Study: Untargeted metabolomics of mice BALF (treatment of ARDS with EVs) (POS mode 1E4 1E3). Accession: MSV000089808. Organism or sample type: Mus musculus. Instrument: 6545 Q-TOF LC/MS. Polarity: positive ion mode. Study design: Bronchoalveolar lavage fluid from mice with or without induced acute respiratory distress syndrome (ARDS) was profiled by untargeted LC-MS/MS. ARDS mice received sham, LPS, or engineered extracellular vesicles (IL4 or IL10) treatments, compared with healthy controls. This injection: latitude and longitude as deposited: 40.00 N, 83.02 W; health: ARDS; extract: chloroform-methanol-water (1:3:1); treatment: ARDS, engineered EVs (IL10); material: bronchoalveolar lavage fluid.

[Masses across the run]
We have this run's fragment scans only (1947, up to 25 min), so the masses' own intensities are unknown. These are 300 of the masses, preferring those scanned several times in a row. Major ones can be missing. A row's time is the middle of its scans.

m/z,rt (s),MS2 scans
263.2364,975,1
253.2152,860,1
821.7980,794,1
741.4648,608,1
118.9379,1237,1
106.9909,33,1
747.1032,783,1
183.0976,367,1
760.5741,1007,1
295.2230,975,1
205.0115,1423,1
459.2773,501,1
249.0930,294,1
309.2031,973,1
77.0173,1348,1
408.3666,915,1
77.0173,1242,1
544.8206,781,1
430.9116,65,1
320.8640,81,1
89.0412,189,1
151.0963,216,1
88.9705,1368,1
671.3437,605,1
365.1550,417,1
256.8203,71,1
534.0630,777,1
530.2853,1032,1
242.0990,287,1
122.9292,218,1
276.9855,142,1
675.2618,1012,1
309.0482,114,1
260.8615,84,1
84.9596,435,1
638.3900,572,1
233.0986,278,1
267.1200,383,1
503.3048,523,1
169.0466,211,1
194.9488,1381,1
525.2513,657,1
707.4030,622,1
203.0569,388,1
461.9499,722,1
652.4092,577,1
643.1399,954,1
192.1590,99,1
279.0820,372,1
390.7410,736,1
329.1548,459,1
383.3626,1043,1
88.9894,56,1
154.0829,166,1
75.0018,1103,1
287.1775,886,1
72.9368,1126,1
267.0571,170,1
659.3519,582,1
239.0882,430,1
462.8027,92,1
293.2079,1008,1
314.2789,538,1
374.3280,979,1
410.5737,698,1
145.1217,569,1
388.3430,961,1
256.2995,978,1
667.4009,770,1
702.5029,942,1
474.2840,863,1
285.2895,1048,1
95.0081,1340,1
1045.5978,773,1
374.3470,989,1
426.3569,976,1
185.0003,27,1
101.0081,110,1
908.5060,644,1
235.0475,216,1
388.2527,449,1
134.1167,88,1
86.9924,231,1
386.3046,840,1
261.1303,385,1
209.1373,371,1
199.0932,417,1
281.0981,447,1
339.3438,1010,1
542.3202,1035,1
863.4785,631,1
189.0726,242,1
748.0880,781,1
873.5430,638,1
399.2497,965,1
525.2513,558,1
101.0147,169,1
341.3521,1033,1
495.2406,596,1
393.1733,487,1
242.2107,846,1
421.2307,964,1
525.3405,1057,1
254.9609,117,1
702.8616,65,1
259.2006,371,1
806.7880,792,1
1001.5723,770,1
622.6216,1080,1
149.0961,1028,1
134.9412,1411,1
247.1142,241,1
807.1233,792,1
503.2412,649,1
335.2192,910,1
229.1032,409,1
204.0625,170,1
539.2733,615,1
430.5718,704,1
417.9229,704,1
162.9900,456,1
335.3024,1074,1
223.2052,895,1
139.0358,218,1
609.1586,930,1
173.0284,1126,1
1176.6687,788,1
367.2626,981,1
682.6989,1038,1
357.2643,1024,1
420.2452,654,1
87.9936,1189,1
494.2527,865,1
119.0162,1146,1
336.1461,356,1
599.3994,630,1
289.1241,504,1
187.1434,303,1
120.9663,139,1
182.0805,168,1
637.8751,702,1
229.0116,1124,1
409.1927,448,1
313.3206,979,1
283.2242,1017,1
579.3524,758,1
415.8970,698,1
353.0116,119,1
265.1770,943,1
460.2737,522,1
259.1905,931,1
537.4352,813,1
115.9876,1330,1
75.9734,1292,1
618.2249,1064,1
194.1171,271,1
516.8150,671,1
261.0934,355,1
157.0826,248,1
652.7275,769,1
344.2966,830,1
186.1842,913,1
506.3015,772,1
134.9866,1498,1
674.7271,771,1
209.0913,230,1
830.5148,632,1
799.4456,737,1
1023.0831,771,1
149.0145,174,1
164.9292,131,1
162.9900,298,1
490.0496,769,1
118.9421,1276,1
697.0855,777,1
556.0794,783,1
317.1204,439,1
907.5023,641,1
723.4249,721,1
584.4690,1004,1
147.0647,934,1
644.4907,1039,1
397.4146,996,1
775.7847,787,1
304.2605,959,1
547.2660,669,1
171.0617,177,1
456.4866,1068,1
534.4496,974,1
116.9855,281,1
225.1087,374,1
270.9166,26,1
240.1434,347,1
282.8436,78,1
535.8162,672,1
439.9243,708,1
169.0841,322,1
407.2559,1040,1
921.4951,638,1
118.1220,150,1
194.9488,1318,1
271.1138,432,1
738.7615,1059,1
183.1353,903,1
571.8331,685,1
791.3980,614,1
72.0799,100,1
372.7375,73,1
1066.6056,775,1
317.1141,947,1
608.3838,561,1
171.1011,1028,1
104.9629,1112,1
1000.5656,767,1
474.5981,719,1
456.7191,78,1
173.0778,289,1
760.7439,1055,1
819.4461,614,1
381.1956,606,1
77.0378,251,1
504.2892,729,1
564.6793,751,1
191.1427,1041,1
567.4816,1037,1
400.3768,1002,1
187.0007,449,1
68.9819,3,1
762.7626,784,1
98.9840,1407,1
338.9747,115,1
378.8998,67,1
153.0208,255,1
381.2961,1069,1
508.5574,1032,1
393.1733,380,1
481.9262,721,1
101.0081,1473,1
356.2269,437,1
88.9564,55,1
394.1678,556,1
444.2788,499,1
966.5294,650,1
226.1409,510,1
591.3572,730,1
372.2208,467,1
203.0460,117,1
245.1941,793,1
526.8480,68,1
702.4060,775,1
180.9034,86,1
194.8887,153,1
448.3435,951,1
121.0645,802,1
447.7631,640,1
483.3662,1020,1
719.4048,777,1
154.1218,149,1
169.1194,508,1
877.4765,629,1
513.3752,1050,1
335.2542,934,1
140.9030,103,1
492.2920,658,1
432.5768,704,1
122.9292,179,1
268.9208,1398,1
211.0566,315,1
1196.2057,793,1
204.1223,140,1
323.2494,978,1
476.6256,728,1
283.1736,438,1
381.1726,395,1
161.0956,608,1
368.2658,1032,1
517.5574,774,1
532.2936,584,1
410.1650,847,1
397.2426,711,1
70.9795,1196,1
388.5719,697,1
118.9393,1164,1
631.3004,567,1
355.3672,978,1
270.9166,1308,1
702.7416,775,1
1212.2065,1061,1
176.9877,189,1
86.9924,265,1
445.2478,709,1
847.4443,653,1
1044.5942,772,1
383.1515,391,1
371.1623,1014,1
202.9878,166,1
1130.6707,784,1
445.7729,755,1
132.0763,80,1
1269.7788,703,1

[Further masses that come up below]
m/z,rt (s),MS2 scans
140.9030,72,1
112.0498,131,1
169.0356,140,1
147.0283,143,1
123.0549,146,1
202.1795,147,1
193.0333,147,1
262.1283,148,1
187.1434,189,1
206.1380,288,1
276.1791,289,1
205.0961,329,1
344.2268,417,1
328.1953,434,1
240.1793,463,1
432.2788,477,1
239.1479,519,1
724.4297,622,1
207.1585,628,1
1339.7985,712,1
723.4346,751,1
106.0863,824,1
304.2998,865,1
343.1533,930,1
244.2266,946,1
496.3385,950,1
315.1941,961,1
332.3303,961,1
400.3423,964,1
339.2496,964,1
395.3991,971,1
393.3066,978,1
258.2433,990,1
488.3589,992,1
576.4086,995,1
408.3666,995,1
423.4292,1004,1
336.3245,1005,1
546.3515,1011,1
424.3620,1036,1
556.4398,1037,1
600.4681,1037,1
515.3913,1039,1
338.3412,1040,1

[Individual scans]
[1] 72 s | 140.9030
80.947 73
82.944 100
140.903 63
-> Tentatively Chloroform, ClC(Cl)Cl (CHCl3, [M+Na]+).
Peak formulas, by exact mass:
- 140.903: precursor
- 82.944: CHCl2+ (loss of ClNa)
Ranked candidates for CHCl3 [M+Na]+:
- 70% Chloroform, ClC(Cl)Cl
- 30% not listed

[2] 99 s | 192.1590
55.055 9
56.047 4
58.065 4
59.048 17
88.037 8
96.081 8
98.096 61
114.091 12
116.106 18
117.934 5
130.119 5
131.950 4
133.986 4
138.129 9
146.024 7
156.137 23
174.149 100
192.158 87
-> Formula C9H21NO3, ion [M+H]+. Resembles Triisopropanolamine (CC(O)CN(CC(C)O)CC(C)O) but not peak for peak; possibly an isomer.
Peak formulas, by exact mass:
- 192.158: precursor
- 174.149: C9H20NO2+ (loss of H2O)
- 156.137: C9H18NO+ (loss of 2 H2O)
- 116.106: C6H14NO+ (loss of C3H8O2)
- 114.091: C6H12NO+
- 98.096: C6H12N+
- 96.081: C6H10N+
- 59.048: C3H7O+ (loss of C6H15NO2)

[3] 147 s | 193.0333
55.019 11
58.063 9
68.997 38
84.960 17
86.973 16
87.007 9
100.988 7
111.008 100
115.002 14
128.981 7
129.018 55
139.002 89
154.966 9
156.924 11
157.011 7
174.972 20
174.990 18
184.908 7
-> Likely Citric acid, O=C(O)CC(O)(CC(=O)O)C(=O)O (C6H8O7, [M+H]+). Class: Carboxylic acids and derivatives.
Peak formulas, by exact mass:
- 129.018: C5H5O4+ (loss of CH2O2 + H2O)
- 128.981: C4HO5+
- 115.002: C4H3O4+ (loss of C2H6O3)
- 111.008: C5H3O3+
- 87.007: C3H3O3+ (loss of C3H6O4)
- 68.997: C3HO2+ (loss of C3H8O5)
Ranked candidates for C6H8O7 [M+H]+:
- 82% Citric acid, O=C(O)CC(O)(CC(=O)O)C(=O)O
- 18% not listed

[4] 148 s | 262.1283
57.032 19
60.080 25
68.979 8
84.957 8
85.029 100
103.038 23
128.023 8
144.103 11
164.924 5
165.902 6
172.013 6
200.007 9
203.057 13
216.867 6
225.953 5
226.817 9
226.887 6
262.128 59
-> CAR 4:1;O2, C11H19NO6, [M+H]+; acylcarnitine by its class-specific fragments. The places of the oxygens and of any double bond are not determined.
Peak formulas, by exact mass:
- 262.128: precursor
- 103.038: C4H7O3+ (loss of C7H13NO3)
- 85.029: C4H5O2+ (loss of C7H15NO4)
- 60.080: C3H10N+

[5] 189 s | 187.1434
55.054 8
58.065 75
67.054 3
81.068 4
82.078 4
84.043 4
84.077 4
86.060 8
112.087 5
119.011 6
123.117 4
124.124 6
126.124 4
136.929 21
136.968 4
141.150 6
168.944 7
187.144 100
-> Tentatively 2,2,6,6-tetramethyl-4-nitropiperidine, CC1(C)CC([N+](=O)[O-])CC(C)(C)N1 (C9H18N2O2, [M+H]+).
Peak formulas, by exact mass:
- 187.144: precursor
- 86.060: C4H8NO+ (loss of C5H11NO)
- 67.054: C5H7+ (loss of C4H12N2O2)
- 58.065: C3H8N+ (loss of C6H11NO2)
- 55.054: C4H7+ (loss of C5H12N2O2)
Ranked candidates for C9H18N2O2 [M+H]+:
- 60% 2,2,6,6-tetramethyl-4-nitropiperidine, CC1(C)CC([N+](=O)[O-])CC(C)(C)N1
- 4% (2,2,6,6-tetramethylpiperidin-4-yl) nitrite, CC1(C)CC(ON=O)CC(C)(C)N1
- 36% not listed

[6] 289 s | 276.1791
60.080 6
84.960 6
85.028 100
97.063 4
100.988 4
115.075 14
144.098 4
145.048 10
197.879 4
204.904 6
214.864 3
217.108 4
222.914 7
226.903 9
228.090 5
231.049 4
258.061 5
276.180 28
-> Level 3: CAR 6:0;O | C13H25NO5 | [M+H]+.
Peak formulas, by exact mass:
- 276.180: precursor
- 145.048: C6H9O4+ (loss of C7H17NO)
- 115.075: C6H11O2+ (loss of C7H15NO3)
- 85.028: C4H5O2+ (loss of C9H21NO3)
- 60.080: C3H10N+

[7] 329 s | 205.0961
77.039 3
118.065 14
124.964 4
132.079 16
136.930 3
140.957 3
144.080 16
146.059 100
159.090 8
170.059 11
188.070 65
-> Level 2: Tryptophan | C11H12N2O2 | [M+H]+ | NC(Cc1c[nH]c2ccccc12)C(=O)O Ambiguous: O=C(O)CNCc1c[nH]c2ccccc12 fits too. Belongs to Organoheterocyclic compounds / Indoles and derivatives.
Peak formulas, by exact mass:
- 188.070: C11H10NO2+ (loss of NH3)
- 170.059: C11H8NO+ (loss of H2O + NH3)
- 146.059: C9H8NO+ (loss of C2H5NO)
- 144.080: C10H10N+ (loss of CH3NO2)
- 118.065: C8H8N+ (loss of C3H5NO2)

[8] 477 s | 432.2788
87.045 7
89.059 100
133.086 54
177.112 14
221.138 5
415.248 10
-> Likely Nonaethylene glycol, OCCOCCOCCOCCOCCOCCOCCOCCOCCO (C18H38O10, [M+NH4]+). Class: Organooxygen compounds.
Peak formulas, by exact mass:
- 221.138: C10H21O5+
- 177.112: C8H17O4+
- 133.086: C6H13O3+
- 89.059: C4H9O2+
Ranked candidates for C18H38O10 [M+NH4]+:
- 88% Nonaethylene glycol, OCCOCCOCCOCCOCCOCCOCCOCCOCCO
- 12% not listed

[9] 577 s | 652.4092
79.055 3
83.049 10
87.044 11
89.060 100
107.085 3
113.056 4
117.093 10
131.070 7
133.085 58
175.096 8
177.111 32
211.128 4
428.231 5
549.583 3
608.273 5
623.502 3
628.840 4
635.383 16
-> [M+NH4]+ of C28H58O15; probably HO-PEG14-OH, OCCOCCOCCOCCOCCOCCOCCOCCOCCOCCOCCOCCOCCOCCO or a near isomer. Class: Organooxygen compounds.
Peak formulas, by exact mass:
- 635.383: C28H59O15+ (loss of NH3)
- 177.111: C8H17O4+
- 175.096: C8H15O4+
- 133.085: C6H13O3+
- 131.070: C6H11O3+
- 89.060: C4H9O2+
- 87.044: C4H7O2+
- 83.049: C5H7O+
Ranked candidates for C28H58O15 [M+NH4]+:
- 41% HO-PEG14-OH, OCCOCCOCCOCCOCCOCCOCCOCCOCCOCCOCCOCCOCCOCCO
- 59% not listed

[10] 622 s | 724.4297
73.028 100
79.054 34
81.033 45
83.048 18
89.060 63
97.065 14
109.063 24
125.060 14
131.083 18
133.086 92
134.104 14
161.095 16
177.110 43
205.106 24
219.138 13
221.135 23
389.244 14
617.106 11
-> Likely O=C(O)CCOCCOCCOCCOCCOCCOCCOCCOCCOCCOCCOCCOCCOCCOCCO (C31H62O17, [M+NH4]+).
Peak formulas, by exact mass:
- 389.244: C27H33O2+
- 205.106: C9H17O5+
- 177.110: C8H17O4+
- 161.095: C11H13O+
- 133.086: C6H13O3+
- 125.060: C7H9O2+
- 97.065: C6H9O+
- 89.060: C4H9O2+
- 83.048: C5H7O+
- 81.033: C5H5O+
- 79.054: C6H7+
- 73.028: C3H5O2+
Ranked candidates for C31H62O17 [M+NH4]+:
- 71% O=C(O)CCOCCOCCOCCOCCOCCOCCOCCOCCOCCOCCOCCOCCOCCOCCO
- 29% not listed

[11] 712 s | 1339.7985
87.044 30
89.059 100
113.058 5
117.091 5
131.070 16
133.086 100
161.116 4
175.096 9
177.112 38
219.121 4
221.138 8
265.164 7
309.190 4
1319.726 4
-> [M+H]+ of C60H122O31; a weak lead is OCCOCCOCCOCCOCCOCCOCCOCCOCCOCCOCCOCCOCCOCCOCCOCCOCCOCCOCCOCCOCCOCCOCCOCCOCCOCCOCCOCCOCCOCCO or something close to it.
Peak formulas, by exact mass:
- 265.164: C12H25O6+
- 221.138: C10H21O5+
- 177.112: C8H17O4+
- 175.096: C8H15O4+
- 133.086: C6H13O3+
- 131.070: C6H11O3+
- 117.091: C6H13O2+
- 113.058: C6H9O2+
- 89.059: C4H9O2+
- 87.044: C4H7O2+

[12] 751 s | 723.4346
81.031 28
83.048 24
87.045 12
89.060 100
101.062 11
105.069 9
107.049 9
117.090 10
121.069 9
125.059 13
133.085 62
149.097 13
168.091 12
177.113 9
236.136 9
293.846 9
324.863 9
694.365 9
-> Likely HO-PEG16-OH, OCCOCCOCCOCCOCCOCCOCCOCCOCCOCCOCCOCCOCCOCCOCCOCCO (C32H66O17, [M+H]+). Class: Organooxygen compounds.
Peak formulas, by exact mass:
- 168.091: C13H12+•
- 133.085: C6H13O3+
- 125.059: C7H9O2+
- 117.090: C6H13O2+
- 107.049: C7H7O+
- 105.069: C8H9+
- 89.060: C4H9O2+
- 87.045: C4H7O2+
- 83.048: C5H7O+
Ranked candidates for C32H66O17 [M+H]+:
- 83% HO-PEG16-OH, OCCOCCOCCOCCOCCOCCOCCOCCOCCOCCOCCOCCOCCOCCOCCOCCO
- 17% not listed

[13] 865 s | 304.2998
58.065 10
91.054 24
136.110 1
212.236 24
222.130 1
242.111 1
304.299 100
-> Benzododecinium, CCCCCCCCCCCC[N+](C)(C)Cc1ccccc1 or a close isomer (C21H38N, [M]+). Class: Benzene and substituted derivatives.
Peak formulas, by exact mass:
- 304.299: precursor
- 212.236: C14H30N+ (loss of C7H8)
- 91.054: C7H7+
- 58.065: C3H8N+

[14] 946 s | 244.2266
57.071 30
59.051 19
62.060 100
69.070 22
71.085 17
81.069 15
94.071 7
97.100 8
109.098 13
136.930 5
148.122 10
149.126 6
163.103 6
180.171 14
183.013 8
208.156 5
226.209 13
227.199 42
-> NAE 12:0, C14H29NO2, [M+H]+; N-acylethanolamine by its class-specific fragments.
Peak formulas, by exact mass:
- 227.199: C14H27O2+ (loss of NH3)
- 97.100: C7H13+ (loss of C7H17NO2)
- 81.069: C6H9+
- 71.085: C5H11+ (loss of C9H19NO2)
- 69.070: C5H9+ (loss of C9H21NO2)
- 62.060: C2H8NO+ (loss of C12H22O)

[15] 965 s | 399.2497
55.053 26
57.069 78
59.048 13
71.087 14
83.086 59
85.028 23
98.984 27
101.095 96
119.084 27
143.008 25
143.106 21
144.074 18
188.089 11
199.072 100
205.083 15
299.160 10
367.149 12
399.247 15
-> Tri(butoxyethyl)phosphate, CCCCOCCOP(=O)(OCCOCCCC)OCCOCCCC; C18H39O7P, [M+H]+. No standard was run. Class: Organic phosphoric acids and derivatives.
Peak formulas, by exact mass:
- 399.247: precursor
- 299.160: C12H28O6P+ (loss of C6H12O)
- 199.072: C6H16O5P+
- 143.106: C8H15O2+
- 101.095: C6H13O+
- 98.984: H4O4P+
- 85.028: C4H5O2+
- 59.048: C3H7O+
- 57.069: C4H9+
- 55.053: C4H7+
Ranked candidates for C18H39O7P [M+H]+:
- 90% Tri(butoxyethyl)phosphate, CCCCOCCOP(=O)(OCCOCCCC)OCCOCCCC
- 10% not listed

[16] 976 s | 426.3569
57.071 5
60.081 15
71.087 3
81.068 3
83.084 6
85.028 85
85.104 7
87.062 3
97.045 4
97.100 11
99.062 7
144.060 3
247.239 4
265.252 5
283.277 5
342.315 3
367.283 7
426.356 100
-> acylcarnitine; CAR 18:1; C25H47NO4; [M+H]+.
Peak formulas, by exact mass:
- 426.356: precursor
- 367.283: C22H39O4+ (loss of C3H9N)
- 265.252: C18H33O+ (loss of C7H15NO3)
- 247.239: C18H31+ (loss of C7H17NO4)
- 97.100: C7H13+
- 85.028: C4H5O2+
- 83.084: C6H11+
- 60.081: C3H10N+
- 57.071: C4H9+

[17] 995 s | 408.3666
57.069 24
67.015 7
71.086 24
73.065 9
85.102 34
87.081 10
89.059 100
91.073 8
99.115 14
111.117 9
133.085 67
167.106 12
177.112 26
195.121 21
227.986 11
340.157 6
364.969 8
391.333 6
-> [M+NH4]+ of C22H46O5; a weak lead is 2-[2-[2-(2-tetradecoxyethoxy)ethoxy]ethoxy]ethanol, CCCCCCCCCCCCCCOCCOCCOCCOCCO or something close to it. Class: Organooxygen compounds.
Peak formulas, by exact mass:
- 195.121: C8H19O5+
- 167.106: C10H15O2+
- 87.081: C5H11O+
- 85.102: C6H13+
- 73.065: C4H9O+
- 71.086: C5H11+
- 57.069: C4H9+

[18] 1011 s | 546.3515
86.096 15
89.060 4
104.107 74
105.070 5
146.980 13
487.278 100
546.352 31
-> C26H54NO7P, seen as [M+Na]+: LPC 18:0. Belongs to lysophosphatidylcholine.
Peak formulas, by exact mass:
- 546.352: precursor
- 487.278: C23H45NaO7P+ (loss of C3H9N)
- 146.980: C2H5NaO4P+
- 104.107: C5H14NO+
- 86.096: C5H12N+

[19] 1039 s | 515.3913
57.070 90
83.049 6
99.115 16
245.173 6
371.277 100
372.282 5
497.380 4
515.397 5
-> [M+H]+ of C29H54O7; a weak lead is CCCCC(CC)C(=O)OCC(CO)(COC(=O)C(CC)CCCC)COC(=O)C(CC)CCCC or something close to it. Class: Fatty Acyls.
Peak formulas, by exact mass:
- 515.397: precursor
- 371.277: C21H39O5+ (loss of C8H16O2)
- 245.173: C13H25O4+
- 99.115: C7H15+
- 83.049: C5H7O+
- 57.070: C4H9+
Ranked candidates for C29H54O7 [M+H]+:
- 41% CCCCC(CC)C(=O)OCC(CO)(COC(=O)C(CC)CCCC)COC(=O)C(CC)CCCC
- 8% CCCC(CCC)C(=O)OCC(CO)(COC(=O)C(CCC)CCC)COC(=O)C(CCC)CCC (in silico)
- 51% not listed

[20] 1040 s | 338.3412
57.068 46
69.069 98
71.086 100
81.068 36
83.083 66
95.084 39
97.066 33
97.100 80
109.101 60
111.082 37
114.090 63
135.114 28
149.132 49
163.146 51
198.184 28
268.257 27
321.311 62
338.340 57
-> Likely the lipid FA 22:1 amide (C22H43NO, [M+H]+).
Peak formulas, by exact mass:
- 338.340: precursor
- 198.184: C12H24NO+ (loss of C10H20)
- 163.146: C12H19+
- 149.132: C11H17+
- 114.090: C6H12NO+
- 109.101: C8H13+
- 97.100: C7H13+
- 95.084: C7H11+
- 71.086: C5H11+
- 69.069: C5H9+

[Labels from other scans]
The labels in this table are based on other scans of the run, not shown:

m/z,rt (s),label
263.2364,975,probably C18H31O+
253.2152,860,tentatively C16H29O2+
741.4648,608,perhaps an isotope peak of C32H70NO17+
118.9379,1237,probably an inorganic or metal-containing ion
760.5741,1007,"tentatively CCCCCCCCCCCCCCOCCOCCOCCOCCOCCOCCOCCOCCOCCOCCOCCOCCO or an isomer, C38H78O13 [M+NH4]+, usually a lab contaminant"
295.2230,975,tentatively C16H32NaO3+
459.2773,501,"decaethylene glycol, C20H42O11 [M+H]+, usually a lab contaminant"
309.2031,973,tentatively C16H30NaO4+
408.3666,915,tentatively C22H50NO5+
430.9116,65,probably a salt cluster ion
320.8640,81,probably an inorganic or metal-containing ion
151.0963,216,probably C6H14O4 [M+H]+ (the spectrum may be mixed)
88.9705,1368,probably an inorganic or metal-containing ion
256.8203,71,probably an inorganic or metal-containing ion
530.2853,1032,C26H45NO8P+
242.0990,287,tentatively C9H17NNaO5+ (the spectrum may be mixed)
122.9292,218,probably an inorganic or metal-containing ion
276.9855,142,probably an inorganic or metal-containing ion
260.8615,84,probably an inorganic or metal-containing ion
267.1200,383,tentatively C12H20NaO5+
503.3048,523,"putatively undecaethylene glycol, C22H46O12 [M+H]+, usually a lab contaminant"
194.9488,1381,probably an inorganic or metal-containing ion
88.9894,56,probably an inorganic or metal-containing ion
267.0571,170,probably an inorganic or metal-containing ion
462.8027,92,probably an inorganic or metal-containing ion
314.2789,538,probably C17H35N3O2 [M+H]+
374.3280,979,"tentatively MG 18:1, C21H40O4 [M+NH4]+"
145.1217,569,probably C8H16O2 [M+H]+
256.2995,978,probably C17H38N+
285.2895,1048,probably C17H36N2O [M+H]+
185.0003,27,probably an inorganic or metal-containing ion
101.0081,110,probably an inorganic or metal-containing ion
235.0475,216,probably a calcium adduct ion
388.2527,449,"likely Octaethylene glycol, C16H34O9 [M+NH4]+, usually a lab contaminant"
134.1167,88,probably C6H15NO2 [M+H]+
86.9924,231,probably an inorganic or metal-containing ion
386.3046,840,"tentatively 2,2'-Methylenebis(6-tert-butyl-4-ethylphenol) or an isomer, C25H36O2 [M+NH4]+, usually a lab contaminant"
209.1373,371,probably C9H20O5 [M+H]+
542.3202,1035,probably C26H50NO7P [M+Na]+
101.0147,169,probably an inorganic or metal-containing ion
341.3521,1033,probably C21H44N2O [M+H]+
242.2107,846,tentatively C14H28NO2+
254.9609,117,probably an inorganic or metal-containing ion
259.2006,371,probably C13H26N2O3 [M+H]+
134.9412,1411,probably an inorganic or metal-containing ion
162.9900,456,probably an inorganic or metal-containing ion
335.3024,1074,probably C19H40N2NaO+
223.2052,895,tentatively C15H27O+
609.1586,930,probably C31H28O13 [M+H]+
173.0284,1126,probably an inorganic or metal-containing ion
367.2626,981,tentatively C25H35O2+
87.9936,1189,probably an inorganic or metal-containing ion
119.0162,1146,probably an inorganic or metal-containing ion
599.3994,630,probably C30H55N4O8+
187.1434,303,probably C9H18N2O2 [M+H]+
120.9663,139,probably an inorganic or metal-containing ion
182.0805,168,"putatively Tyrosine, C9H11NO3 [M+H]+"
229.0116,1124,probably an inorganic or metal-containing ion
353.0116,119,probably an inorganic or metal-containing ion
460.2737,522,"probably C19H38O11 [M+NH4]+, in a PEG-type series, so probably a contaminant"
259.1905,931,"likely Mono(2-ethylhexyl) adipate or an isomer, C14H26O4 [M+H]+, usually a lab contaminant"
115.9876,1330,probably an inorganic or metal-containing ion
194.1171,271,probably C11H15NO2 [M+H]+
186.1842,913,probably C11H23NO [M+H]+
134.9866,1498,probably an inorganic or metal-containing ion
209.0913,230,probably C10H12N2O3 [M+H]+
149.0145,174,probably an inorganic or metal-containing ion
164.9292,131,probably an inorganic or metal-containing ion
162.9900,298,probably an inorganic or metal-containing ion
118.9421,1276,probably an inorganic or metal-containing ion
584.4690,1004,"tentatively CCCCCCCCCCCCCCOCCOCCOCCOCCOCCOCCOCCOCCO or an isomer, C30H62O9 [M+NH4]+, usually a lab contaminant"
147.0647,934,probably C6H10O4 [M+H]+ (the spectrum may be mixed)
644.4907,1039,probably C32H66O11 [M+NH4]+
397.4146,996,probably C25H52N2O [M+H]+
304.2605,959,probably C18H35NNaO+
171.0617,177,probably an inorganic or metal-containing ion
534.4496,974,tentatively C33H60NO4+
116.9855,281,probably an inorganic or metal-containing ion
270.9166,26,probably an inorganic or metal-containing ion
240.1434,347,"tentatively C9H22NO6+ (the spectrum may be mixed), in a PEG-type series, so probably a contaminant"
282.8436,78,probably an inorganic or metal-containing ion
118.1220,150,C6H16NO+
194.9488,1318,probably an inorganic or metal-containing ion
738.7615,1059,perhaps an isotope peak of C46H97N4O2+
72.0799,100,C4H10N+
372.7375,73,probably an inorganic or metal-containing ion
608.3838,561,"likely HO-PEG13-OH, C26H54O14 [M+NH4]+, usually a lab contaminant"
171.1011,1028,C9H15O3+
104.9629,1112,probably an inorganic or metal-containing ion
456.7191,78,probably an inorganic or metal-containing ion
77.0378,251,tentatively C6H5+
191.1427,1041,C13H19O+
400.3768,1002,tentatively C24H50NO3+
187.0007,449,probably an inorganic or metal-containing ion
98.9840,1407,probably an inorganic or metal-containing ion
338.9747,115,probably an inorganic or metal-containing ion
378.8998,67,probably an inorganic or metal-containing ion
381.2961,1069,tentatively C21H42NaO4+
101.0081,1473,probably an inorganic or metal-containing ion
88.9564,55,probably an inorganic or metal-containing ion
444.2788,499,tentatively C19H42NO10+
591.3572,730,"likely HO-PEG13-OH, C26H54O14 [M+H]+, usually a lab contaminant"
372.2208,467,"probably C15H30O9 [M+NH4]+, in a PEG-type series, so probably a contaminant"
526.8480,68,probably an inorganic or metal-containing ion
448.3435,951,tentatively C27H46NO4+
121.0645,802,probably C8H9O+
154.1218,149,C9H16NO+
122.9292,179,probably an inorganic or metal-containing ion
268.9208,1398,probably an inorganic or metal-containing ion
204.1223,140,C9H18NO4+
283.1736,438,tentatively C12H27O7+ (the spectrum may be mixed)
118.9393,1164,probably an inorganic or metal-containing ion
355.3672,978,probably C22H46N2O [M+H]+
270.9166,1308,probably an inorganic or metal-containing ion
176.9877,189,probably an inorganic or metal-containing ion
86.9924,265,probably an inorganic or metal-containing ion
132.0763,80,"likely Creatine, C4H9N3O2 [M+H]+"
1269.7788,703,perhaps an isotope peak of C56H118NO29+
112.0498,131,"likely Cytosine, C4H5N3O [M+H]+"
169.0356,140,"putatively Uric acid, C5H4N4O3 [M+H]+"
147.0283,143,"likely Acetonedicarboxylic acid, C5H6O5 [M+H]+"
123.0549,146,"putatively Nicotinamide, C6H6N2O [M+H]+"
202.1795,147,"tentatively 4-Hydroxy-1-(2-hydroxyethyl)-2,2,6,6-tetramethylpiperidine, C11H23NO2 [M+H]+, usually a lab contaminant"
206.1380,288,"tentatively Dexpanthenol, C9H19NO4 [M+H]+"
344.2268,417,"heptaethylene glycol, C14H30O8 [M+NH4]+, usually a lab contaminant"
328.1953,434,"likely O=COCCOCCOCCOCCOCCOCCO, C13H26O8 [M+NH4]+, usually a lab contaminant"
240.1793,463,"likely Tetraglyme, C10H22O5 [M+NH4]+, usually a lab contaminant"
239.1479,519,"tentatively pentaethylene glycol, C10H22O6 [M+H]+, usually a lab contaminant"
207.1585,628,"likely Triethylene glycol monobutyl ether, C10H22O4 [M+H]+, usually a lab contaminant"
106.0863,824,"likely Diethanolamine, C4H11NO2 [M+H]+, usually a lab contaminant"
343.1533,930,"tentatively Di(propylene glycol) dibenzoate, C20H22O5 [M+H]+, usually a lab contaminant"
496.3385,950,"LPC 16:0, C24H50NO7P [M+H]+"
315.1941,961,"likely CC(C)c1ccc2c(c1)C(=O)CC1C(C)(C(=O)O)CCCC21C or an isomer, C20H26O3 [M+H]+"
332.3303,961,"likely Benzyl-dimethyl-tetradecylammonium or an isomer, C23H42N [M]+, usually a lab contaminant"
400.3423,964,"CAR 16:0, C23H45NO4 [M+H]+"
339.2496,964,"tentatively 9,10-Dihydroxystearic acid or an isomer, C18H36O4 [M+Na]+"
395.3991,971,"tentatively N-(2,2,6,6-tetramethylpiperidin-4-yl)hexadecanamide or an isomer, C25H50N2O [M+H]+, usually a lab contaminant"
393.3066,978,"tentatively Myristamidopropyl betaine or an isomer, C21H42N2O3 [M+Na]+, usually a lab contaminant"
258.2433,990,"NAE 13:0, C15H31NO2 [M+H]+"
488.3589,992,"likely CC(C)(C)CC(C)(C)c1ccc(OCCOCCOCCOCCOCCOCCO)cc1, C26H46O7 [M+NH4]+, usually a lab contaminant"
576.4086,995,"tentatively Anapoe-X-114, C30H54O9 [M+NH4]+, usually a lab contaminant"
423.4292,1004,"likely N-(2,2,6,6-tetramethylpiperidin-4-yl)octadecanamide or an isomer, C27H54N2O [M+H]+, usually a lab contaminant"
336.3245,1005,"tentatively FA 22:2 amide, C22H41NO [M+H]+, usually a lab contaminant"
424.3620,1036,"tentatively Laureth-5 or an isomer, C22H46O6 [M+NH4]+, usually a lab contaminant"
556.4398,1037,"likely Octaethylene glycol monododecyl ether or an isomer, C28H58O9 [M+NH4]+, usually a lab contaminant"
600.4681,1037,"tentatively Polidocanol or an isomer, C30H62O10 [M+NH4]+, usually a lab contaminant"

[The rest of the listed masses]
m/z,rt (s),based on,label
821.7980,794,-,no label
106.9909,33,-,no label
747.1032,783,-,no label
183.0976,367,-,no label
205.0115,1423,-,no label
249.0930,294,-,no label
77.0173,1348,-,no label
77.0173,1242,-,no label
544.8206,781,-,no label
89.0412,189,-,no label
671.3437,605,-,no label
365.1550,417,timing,"probably [M+K]+ of the molecule that gives 344.2268 (heptaethylene glycol), usually a lab contaminant"
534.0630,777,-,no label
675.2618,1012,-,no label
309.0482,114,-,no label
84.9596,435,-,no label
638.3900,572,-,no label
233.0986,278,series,"likely an ethoxylated polymer, in a series with steps of C2H4O"
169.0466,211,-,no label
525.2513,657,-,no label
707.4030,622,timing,"probably [M+H]+ of the molecule that gives 724.4297 (C31H62O17), usually a lab contaminant"
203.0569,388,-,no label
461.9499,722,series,"likely an ethoxylated polymer, in a series with steps of C2H4O"
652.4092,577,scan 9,"likely HO-PEG14-OH or an isomer, C28H58O15 [M+NH4]+, usually a lab contaminant"
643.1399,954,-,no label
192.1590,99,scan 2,"tentatively Triisopropanolamine or an isomer, C9H21NO3 [M+H]+, usually a lab contaminant"
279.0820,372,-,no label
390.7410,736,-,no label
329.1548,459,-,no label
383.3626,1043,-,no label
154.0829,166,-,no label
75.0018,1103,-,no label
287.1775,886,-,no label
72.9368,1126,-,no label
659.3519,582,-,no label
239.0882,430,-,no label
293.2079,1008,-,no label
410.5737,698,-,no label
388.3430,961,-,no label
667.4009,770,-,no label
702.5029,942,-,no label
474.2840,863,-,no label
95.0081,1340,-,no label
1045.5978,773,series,"likely an ethoxylated polymer, in a series with steps of C2H4O"
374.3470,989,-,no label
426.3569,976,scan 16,"CAR 18:1, C25H47NO4 [M+H]+"
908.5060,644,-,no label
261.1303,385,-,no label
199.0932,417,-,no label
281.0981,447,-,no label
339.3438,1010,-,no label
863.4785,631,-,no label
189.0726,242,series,"likely an ethoxylated polymer, in a series with steps of C2H4O"
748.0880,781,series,"likely an ethoxylated polymer, in a series with steps of C2H4O"
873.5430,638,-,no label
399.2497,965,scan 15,"Tri(butoxyethyl)phosphate, C18H39O7P [M+H]+, usually a lab contaminant"
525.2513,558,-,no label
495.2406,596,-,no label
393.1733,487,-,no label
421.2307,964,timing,"probably [M+Na]+ of the molecule that gives 399.2497 (Tri(butoxyethyl)phosphate), usually a lab contaminant"
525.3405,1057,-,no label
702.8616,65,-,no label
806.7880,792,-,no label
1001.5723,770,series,"likely an ethoxylated polymer, in a series with steps of C2H4O"
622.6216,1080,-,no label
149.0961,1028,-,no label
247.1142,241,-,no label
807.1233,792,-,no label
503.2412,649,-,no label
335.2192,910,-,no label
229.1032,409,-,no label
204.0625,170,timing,probably [M+Na]+ of the molecule that gives 182.0805 (putatively Tyrosine)
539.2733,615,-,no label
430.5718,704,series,"likely an ethoxylated polymer, in a series with steps of C2H4O"
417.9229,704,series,"likely an ethoxylated polymer, in a series with steps of C2H4O"
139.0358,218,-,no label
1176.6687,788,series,"likely an ethoxylated polymer, in a series with steps of C2H4O"
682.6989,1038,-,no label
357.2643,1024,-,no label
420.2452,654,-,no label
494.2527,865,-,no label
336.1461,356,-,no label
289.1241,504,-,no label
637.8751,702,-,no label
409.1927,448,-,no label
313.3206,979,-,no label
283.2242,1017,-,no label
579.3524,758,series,"likely an ethoxylated polymer, in a series with steps of C2H4O"
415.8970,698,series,"likely an ethoxylated polymer, in a series with steps of C2H4O"
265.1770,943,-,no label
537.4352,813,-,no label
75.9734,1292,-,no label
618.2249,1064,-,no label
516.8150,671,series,"likely an ethoxylated polymer, in a series with steps of C2H4O"
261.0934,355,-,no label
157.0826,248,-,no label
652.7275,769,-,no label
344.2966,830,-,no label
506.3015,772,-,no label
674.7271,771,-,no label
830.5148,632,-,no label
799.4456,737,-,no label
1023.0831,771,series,"likely an ethoxylated polymer, in a series with steps of C2H4O"
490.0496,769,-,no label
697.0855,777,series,"likely an ethoxylated polymer, in a series with steps of C2H4O"
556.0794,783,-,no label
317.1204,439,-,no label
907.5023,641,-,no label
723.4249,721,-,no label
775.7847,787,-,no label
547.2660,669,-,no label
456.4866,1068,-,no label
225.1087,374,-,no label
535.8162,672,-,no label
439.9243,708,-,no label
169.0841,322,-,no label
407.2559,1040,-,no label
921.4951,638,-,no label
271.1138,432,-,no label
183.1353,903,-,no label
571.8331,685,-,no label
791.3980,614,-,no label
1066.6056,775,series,"likely an ethoxylated polymer, in a series with steps of C2H4O"
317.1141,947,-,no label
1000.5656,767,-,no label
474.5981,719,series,"likely an ethoxylated polymer, in a series with steps of C2H4O"
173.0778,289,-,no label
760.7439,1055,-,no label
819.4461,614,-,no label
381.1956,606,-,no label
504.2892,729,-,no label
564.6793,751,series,"likely an ethoxylated polymer, in a series with steps of C2H4O"
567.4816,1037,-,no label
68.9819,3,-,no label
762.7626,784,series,"likely an ethoxylated polymer, in a series with steps of C2H4O"
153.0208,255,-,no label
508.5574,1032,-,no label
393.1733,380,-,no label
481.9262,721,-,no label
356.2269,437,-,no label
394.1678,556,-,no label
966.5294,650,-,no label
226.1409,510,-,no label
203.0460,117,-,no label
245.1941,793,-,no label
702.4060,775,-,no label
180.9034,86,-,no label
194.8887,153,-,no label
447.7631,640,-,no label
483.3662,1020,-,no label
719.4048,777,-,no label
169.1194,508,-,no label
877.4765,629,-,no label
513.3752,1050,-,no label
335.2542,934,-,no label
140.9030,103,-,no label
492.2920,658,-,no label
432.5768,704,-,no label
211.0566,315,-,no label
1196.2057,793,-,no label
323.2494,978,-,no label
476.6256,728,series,"likely an ethoxylated polymer, in a series with steps of C2H4O"
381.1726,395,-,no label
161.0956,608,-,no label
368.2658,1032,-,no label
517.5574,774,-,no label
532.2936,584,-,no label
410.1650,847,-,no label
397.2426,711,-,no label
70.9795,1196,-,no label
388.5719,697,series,"likely an ethoxylated polymer, in a series with steps of C2H4O"
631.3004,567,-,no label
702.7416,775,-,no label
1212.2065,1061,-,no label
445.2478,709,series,"likely an ethoxylated polymer, in a series with steps of C2H4O"
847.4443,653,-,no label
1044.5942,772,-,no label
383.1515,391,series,"likely an ethoxylated polymer, in a series with steps of C2H4O"
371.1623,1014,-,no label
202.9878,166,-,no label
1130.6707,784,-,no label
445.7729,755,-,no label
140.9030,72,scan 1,"tentatively Chloroform, CHCl3 [M+Na]+, usually a lab contaminant"
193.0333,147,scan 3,"likely Citric acid, C6H8O7 [M+H]+"
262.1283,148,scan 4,"CAR 4:1;O2, C11H19NO6 [M+H]+"
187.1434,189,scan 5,"tentatively 2,2,6,6-tetramethyl-4-nitropiperidine, C9H18N2O2 [M+H]+, usually a lab contaminant"
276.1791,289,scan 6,"CAR 6:0;O, C13H25NO5 [M+H]+"
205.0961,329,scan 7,"putatively Tryptophan or an isomer, C11H12N2O2 [M+H]+"
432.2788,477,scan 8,"likely Nonaethylene glycol, C18H38O10 [M+NH4]+, usually a lab contaminant"
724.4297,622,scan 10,"likely O=C(O)CCOCCOCCOCCOCCOCCOCCOCCOCCOCCOCCOCCOCCOCCOCCO, C31H62O17 [M+NH4]+, usually a lab contaminant"
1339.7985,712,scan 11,"tentatively OCCOCCOCCOCCOCCOCCOCCOCCOCCOCCOCCOCCOCCOCCOCCOCCOCCOCCOCCOCCOCCOCCOCCOCCOCCOCCOCCOCCOCCOCCO or an isomer, C60H122O31 [M+H]+, usually a lab contaminant"
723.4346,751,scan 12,"likely HO-PEG16-OH, C32H66O17 [M+H]+, usually a lab contaminant"
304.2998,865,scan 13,"Benzododecinium or an isomer, C21H38N [M]+, usually a lab contaminant"
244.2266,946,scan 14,"NAE 12:0, C14H29NO2 [M+H]+"
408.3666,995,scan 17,"tentatively 2-[2-[2-(2-tetradecoxyethoxy)ethoxy]ethoxy]ethanol or an isomer, C22H46O5 [M+NH4]+, usually a lab contaminant"
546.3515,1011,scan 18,"putatively LPC 18:0, C26H54NO7P [M+Na]+"
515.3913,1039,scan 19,"tentatively CCCCC(CC)C(=O)OCC(CO)(COC(=O)C(CC)CCCC)COC(=O)C(CC)CCCC or an isomer, C29H54O7 [M+H]+, usually a lab contaminant"
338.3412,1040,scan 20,"likely FA 22:1 amide, C22H43NO [M+H]+, usually a lab contaminant"

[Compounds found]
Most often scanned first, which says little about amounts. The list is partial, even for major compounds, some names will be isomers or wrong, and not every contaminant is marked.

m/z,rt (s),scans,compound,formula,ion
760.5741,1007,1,"tentatively CCCCCCCCCCCCCCOCCOCCOCCOCCOCCOCCOCCOCCOCCOCCOCCOCCO or an isomer, usually a lab contaminant",C38H78O13,[M+NH4]+
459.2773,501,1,"decaethylene glycol, usually a lab contaminant",C20H42O11,[M+H]+
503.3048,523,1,"putatively undecaethylene glycol, usually a lab contaminant",C22H46O12,[M+H]+
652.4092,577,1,"likely HO-PEG14-OH or an isomer, usually a lab contaminant",C28H58O15,[M+NH4]+
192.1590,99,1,"tentatively Triisopropanolamine or an isomer, usually a lab contaminant",C9H21NO3,[M+H]+
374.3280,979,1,tentatively MG 18:1,C21H40O4,[M+NH4]+
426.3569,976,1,CAR 18:1,C25H47NO4,[M+H]+
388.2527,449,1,"likely Octaethylene glycol, usually a lab contaminant",C16H34O9,[M+NH4]+
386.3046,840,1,"tentatively 2,2'-Methylenebis(6-tert-butyl-4-ethylphenol) or an isomer, usually a lab contaminant",C25H36O2,[M+NH4]+
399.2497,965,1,"Tri(butoxyethyl)phosphate, usually a lab contaminant",C18H39O7P,[M+H]+
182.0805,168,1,putatively Tyrosine,C9H11NO3,[M+H]+
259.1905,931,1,"likely Mono(2-ethylhexyl) adipate or an isomer, usually a lab contaminant",C14H26O4,[M+H]+
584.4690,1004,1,"tentatively CCCCCCCCCCCCCCOCCOCCOCCOCCOCCOCCOCCOCCO or an isomer, usually a lab contaminant",C30H62O9,[M+NH4]+
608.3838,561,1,"likely HO-PEG13-OH, usually a lab contaminant",C26H54O14,[M+NH4]+
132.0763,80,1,likely Creatine,C4H9N3O2,[M+H]+
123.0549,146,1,putatively Nicotinamide,C6H6N2O,[M+H]+
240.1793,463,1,"likely Tetraglyme, usually a lab contaminant",C10H22O5,[M+NH4]+
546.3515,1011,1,putatively LPC 18:0,C26H54NO7P,[M+Na]+
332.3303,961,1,"likely Benzyl-dimethyl-tetradecylammonium or an isomer, usually a lab contaminant",C23H42N,[M]+
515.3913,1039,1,"tentatively CCCCC(CC)C(=O)OCC(CO)(COC(=O)C(CC)CCCC)COC(=O)C(CC)CCCC or an isomer, usually a lab contaminant",C29H54O7,[M+H]+
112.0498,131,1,likely Cytosine,C4H5N3O,[M+H]+
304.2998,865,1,"Benzododecinium or an isomer, usually a lab contaminant",C21H38N,[M]+
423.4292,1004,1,"likely N-(2,2,6,6-tetramethylpiperidin-4-yl)octadecanamide or an isomer, usually a lab contaminant",C27H54N2O,[M+H]+
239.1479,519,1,"tentatively pentaethylene glycol, usually a lab contaminant",C10H22O6,[M+H]+
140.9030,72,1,"tentatively Chloroform, usually a lab contaminant",CHCl3,[M+Na]+
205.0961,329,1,putatively Tryptophan or an isomer,C11H12N2O2,[M+H]+
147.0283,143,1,likely Acetonedicarboxylic acid,C5H6O5,[M+H]+
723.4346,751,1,"likely HO-PEG16-OH, usually a lab contaminant",C32H66O17,[M+H]+
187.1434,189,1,"tentatively 2,2,6,6-tetramethyl-4-nitropiperidine, usually a lab contaminant",C9H18N2O2,[M+H]+
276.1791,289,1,CAR 6:0;O,C13H25NO5,[M+H]+
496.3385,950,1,LPC 16:0,C24H50NO7P,[M+H]+
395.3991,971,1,"tentatively N-(2,2,6,6-tetramethylpiperidin-4-yl)hexadecanamide or an isomer, usually a lab contaminant",C25H50N2O,[M+H]+
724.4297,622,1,"likely O=C(O)CCOCCOCCOCCOCCOCCOCCOCCOCCOCCOCCOCCOCCOCCOCCO, usually a lab contaminant",C31H62O17,[M+NH4]+
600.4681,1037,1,"tentatively Polidocanol or an isomer, usually a lab contaminant",C30H62O10,[M+NH4]+
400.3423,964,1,CAR 16:0,C23H45NO4,[M+H]+
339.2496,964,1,"tentatively 9,10-Dihydroxystearic acid or an isomer",C18H36O4,[M+Na]+
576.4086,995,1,"tentatively Anapoe-X-114, usually a lab contaminant",C30H54O9,[M+NH4]+
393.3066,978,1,"tentatively Myristamidopropyl betaine or an isomer, usually a lab contaminant",C21H42N2O3,[M+Na]+
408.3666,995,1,"tentatively 2-[2-[2-(2-tetradecoxyethoxy)ethoxy]ethoxy]ethanol or an isomer, usually a lab contaminant",C22H46O5,[M+NH4]+
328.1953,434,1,"likely O=COCCOCCOCCOCCOCCOCCO, usually a lab contaminant",C13H26O8,[M+NH4]+
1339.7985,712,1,"tentatively OCCOCCOCCOCCOCCOCCOCCOCCOCCOCCOCCOCCOCCOCCOCCOCCOCCOCCOCCOCCOCCOCCOCCOCCOCCOCCOCCOCCOCCOCCO or an isomer, usually a lab contaminant",C60H122O31,[M+H]+
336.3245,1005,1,"tentatively FA 22:2 amide, usually a lab contaminant",C22H41NO,[M+H]+
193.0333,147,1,likely Citric acid,C6H8O7,[M+H]+
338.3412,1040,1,"likely FA 22:1 amide, usually a lab contaminant",C22H43NO,[M+H]+
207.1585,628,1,"likely Triethylene glycol monobutyl ether, usually a lab contaminant",C10H22O4,[M+H]+
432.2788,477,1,"likely Nonaethylene glycol, usually a lab contaminant",C18H38O10,[M+NH4]+
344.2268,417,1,"heptaethylene glycol, usually a lab contaminant",C14H30O8,[M+NH4]+
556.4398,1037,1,"likely Octaethylene glycol monododecyl ether or an isomer, usually a lab contaminant",C28H58O9,[M+NH4]+
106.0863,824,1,"likely Diethanolamine, usually a lab contaminant",C4H11NO2,[M+H]+
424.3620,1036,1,"tentatively Laureth-5 or an isomer, usually a lab contaminant",C22H46O6,[M+NH4]+
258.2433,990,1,NAE 13:0,C15H31NO2,[M+H]+
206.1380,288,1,tentatively Dexpanthenol,C9H19NO4,[M+H]+
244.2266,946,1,NAE 12:0,C14H29NO2,[M+H]+
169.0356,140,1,putatively Uric acid,C5H4N4O3,[M+H]+
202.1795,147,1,"tentatively 4-Hydroxy-1-(2-hydroxyethyl)-2,2,6,6-tetramethylpiperidine, usually a lab contaminant",C11H23NO2,[M+H]+
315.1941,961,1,likely CC(C)c1ccc2c(c1)C(=O)CC1C(C)(C(=O)O)CCCC21C or an isomer,C20H26O3,[M+H]+
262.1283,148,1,CAR 4:1;O2,C11H19NO6,[M+H]+
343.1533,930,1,"tentatively Di(propylene glycol) dibenzoate, usually a lab contaminant",C20H22O5,[M+H]+
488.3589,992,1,"likely CC(C)(C)CC(C)(C)c1ccc(OCCOCCOCCOCCOCCOCCO)cc1, usually a lab contaminant",C26H46O7,[M+NH4]+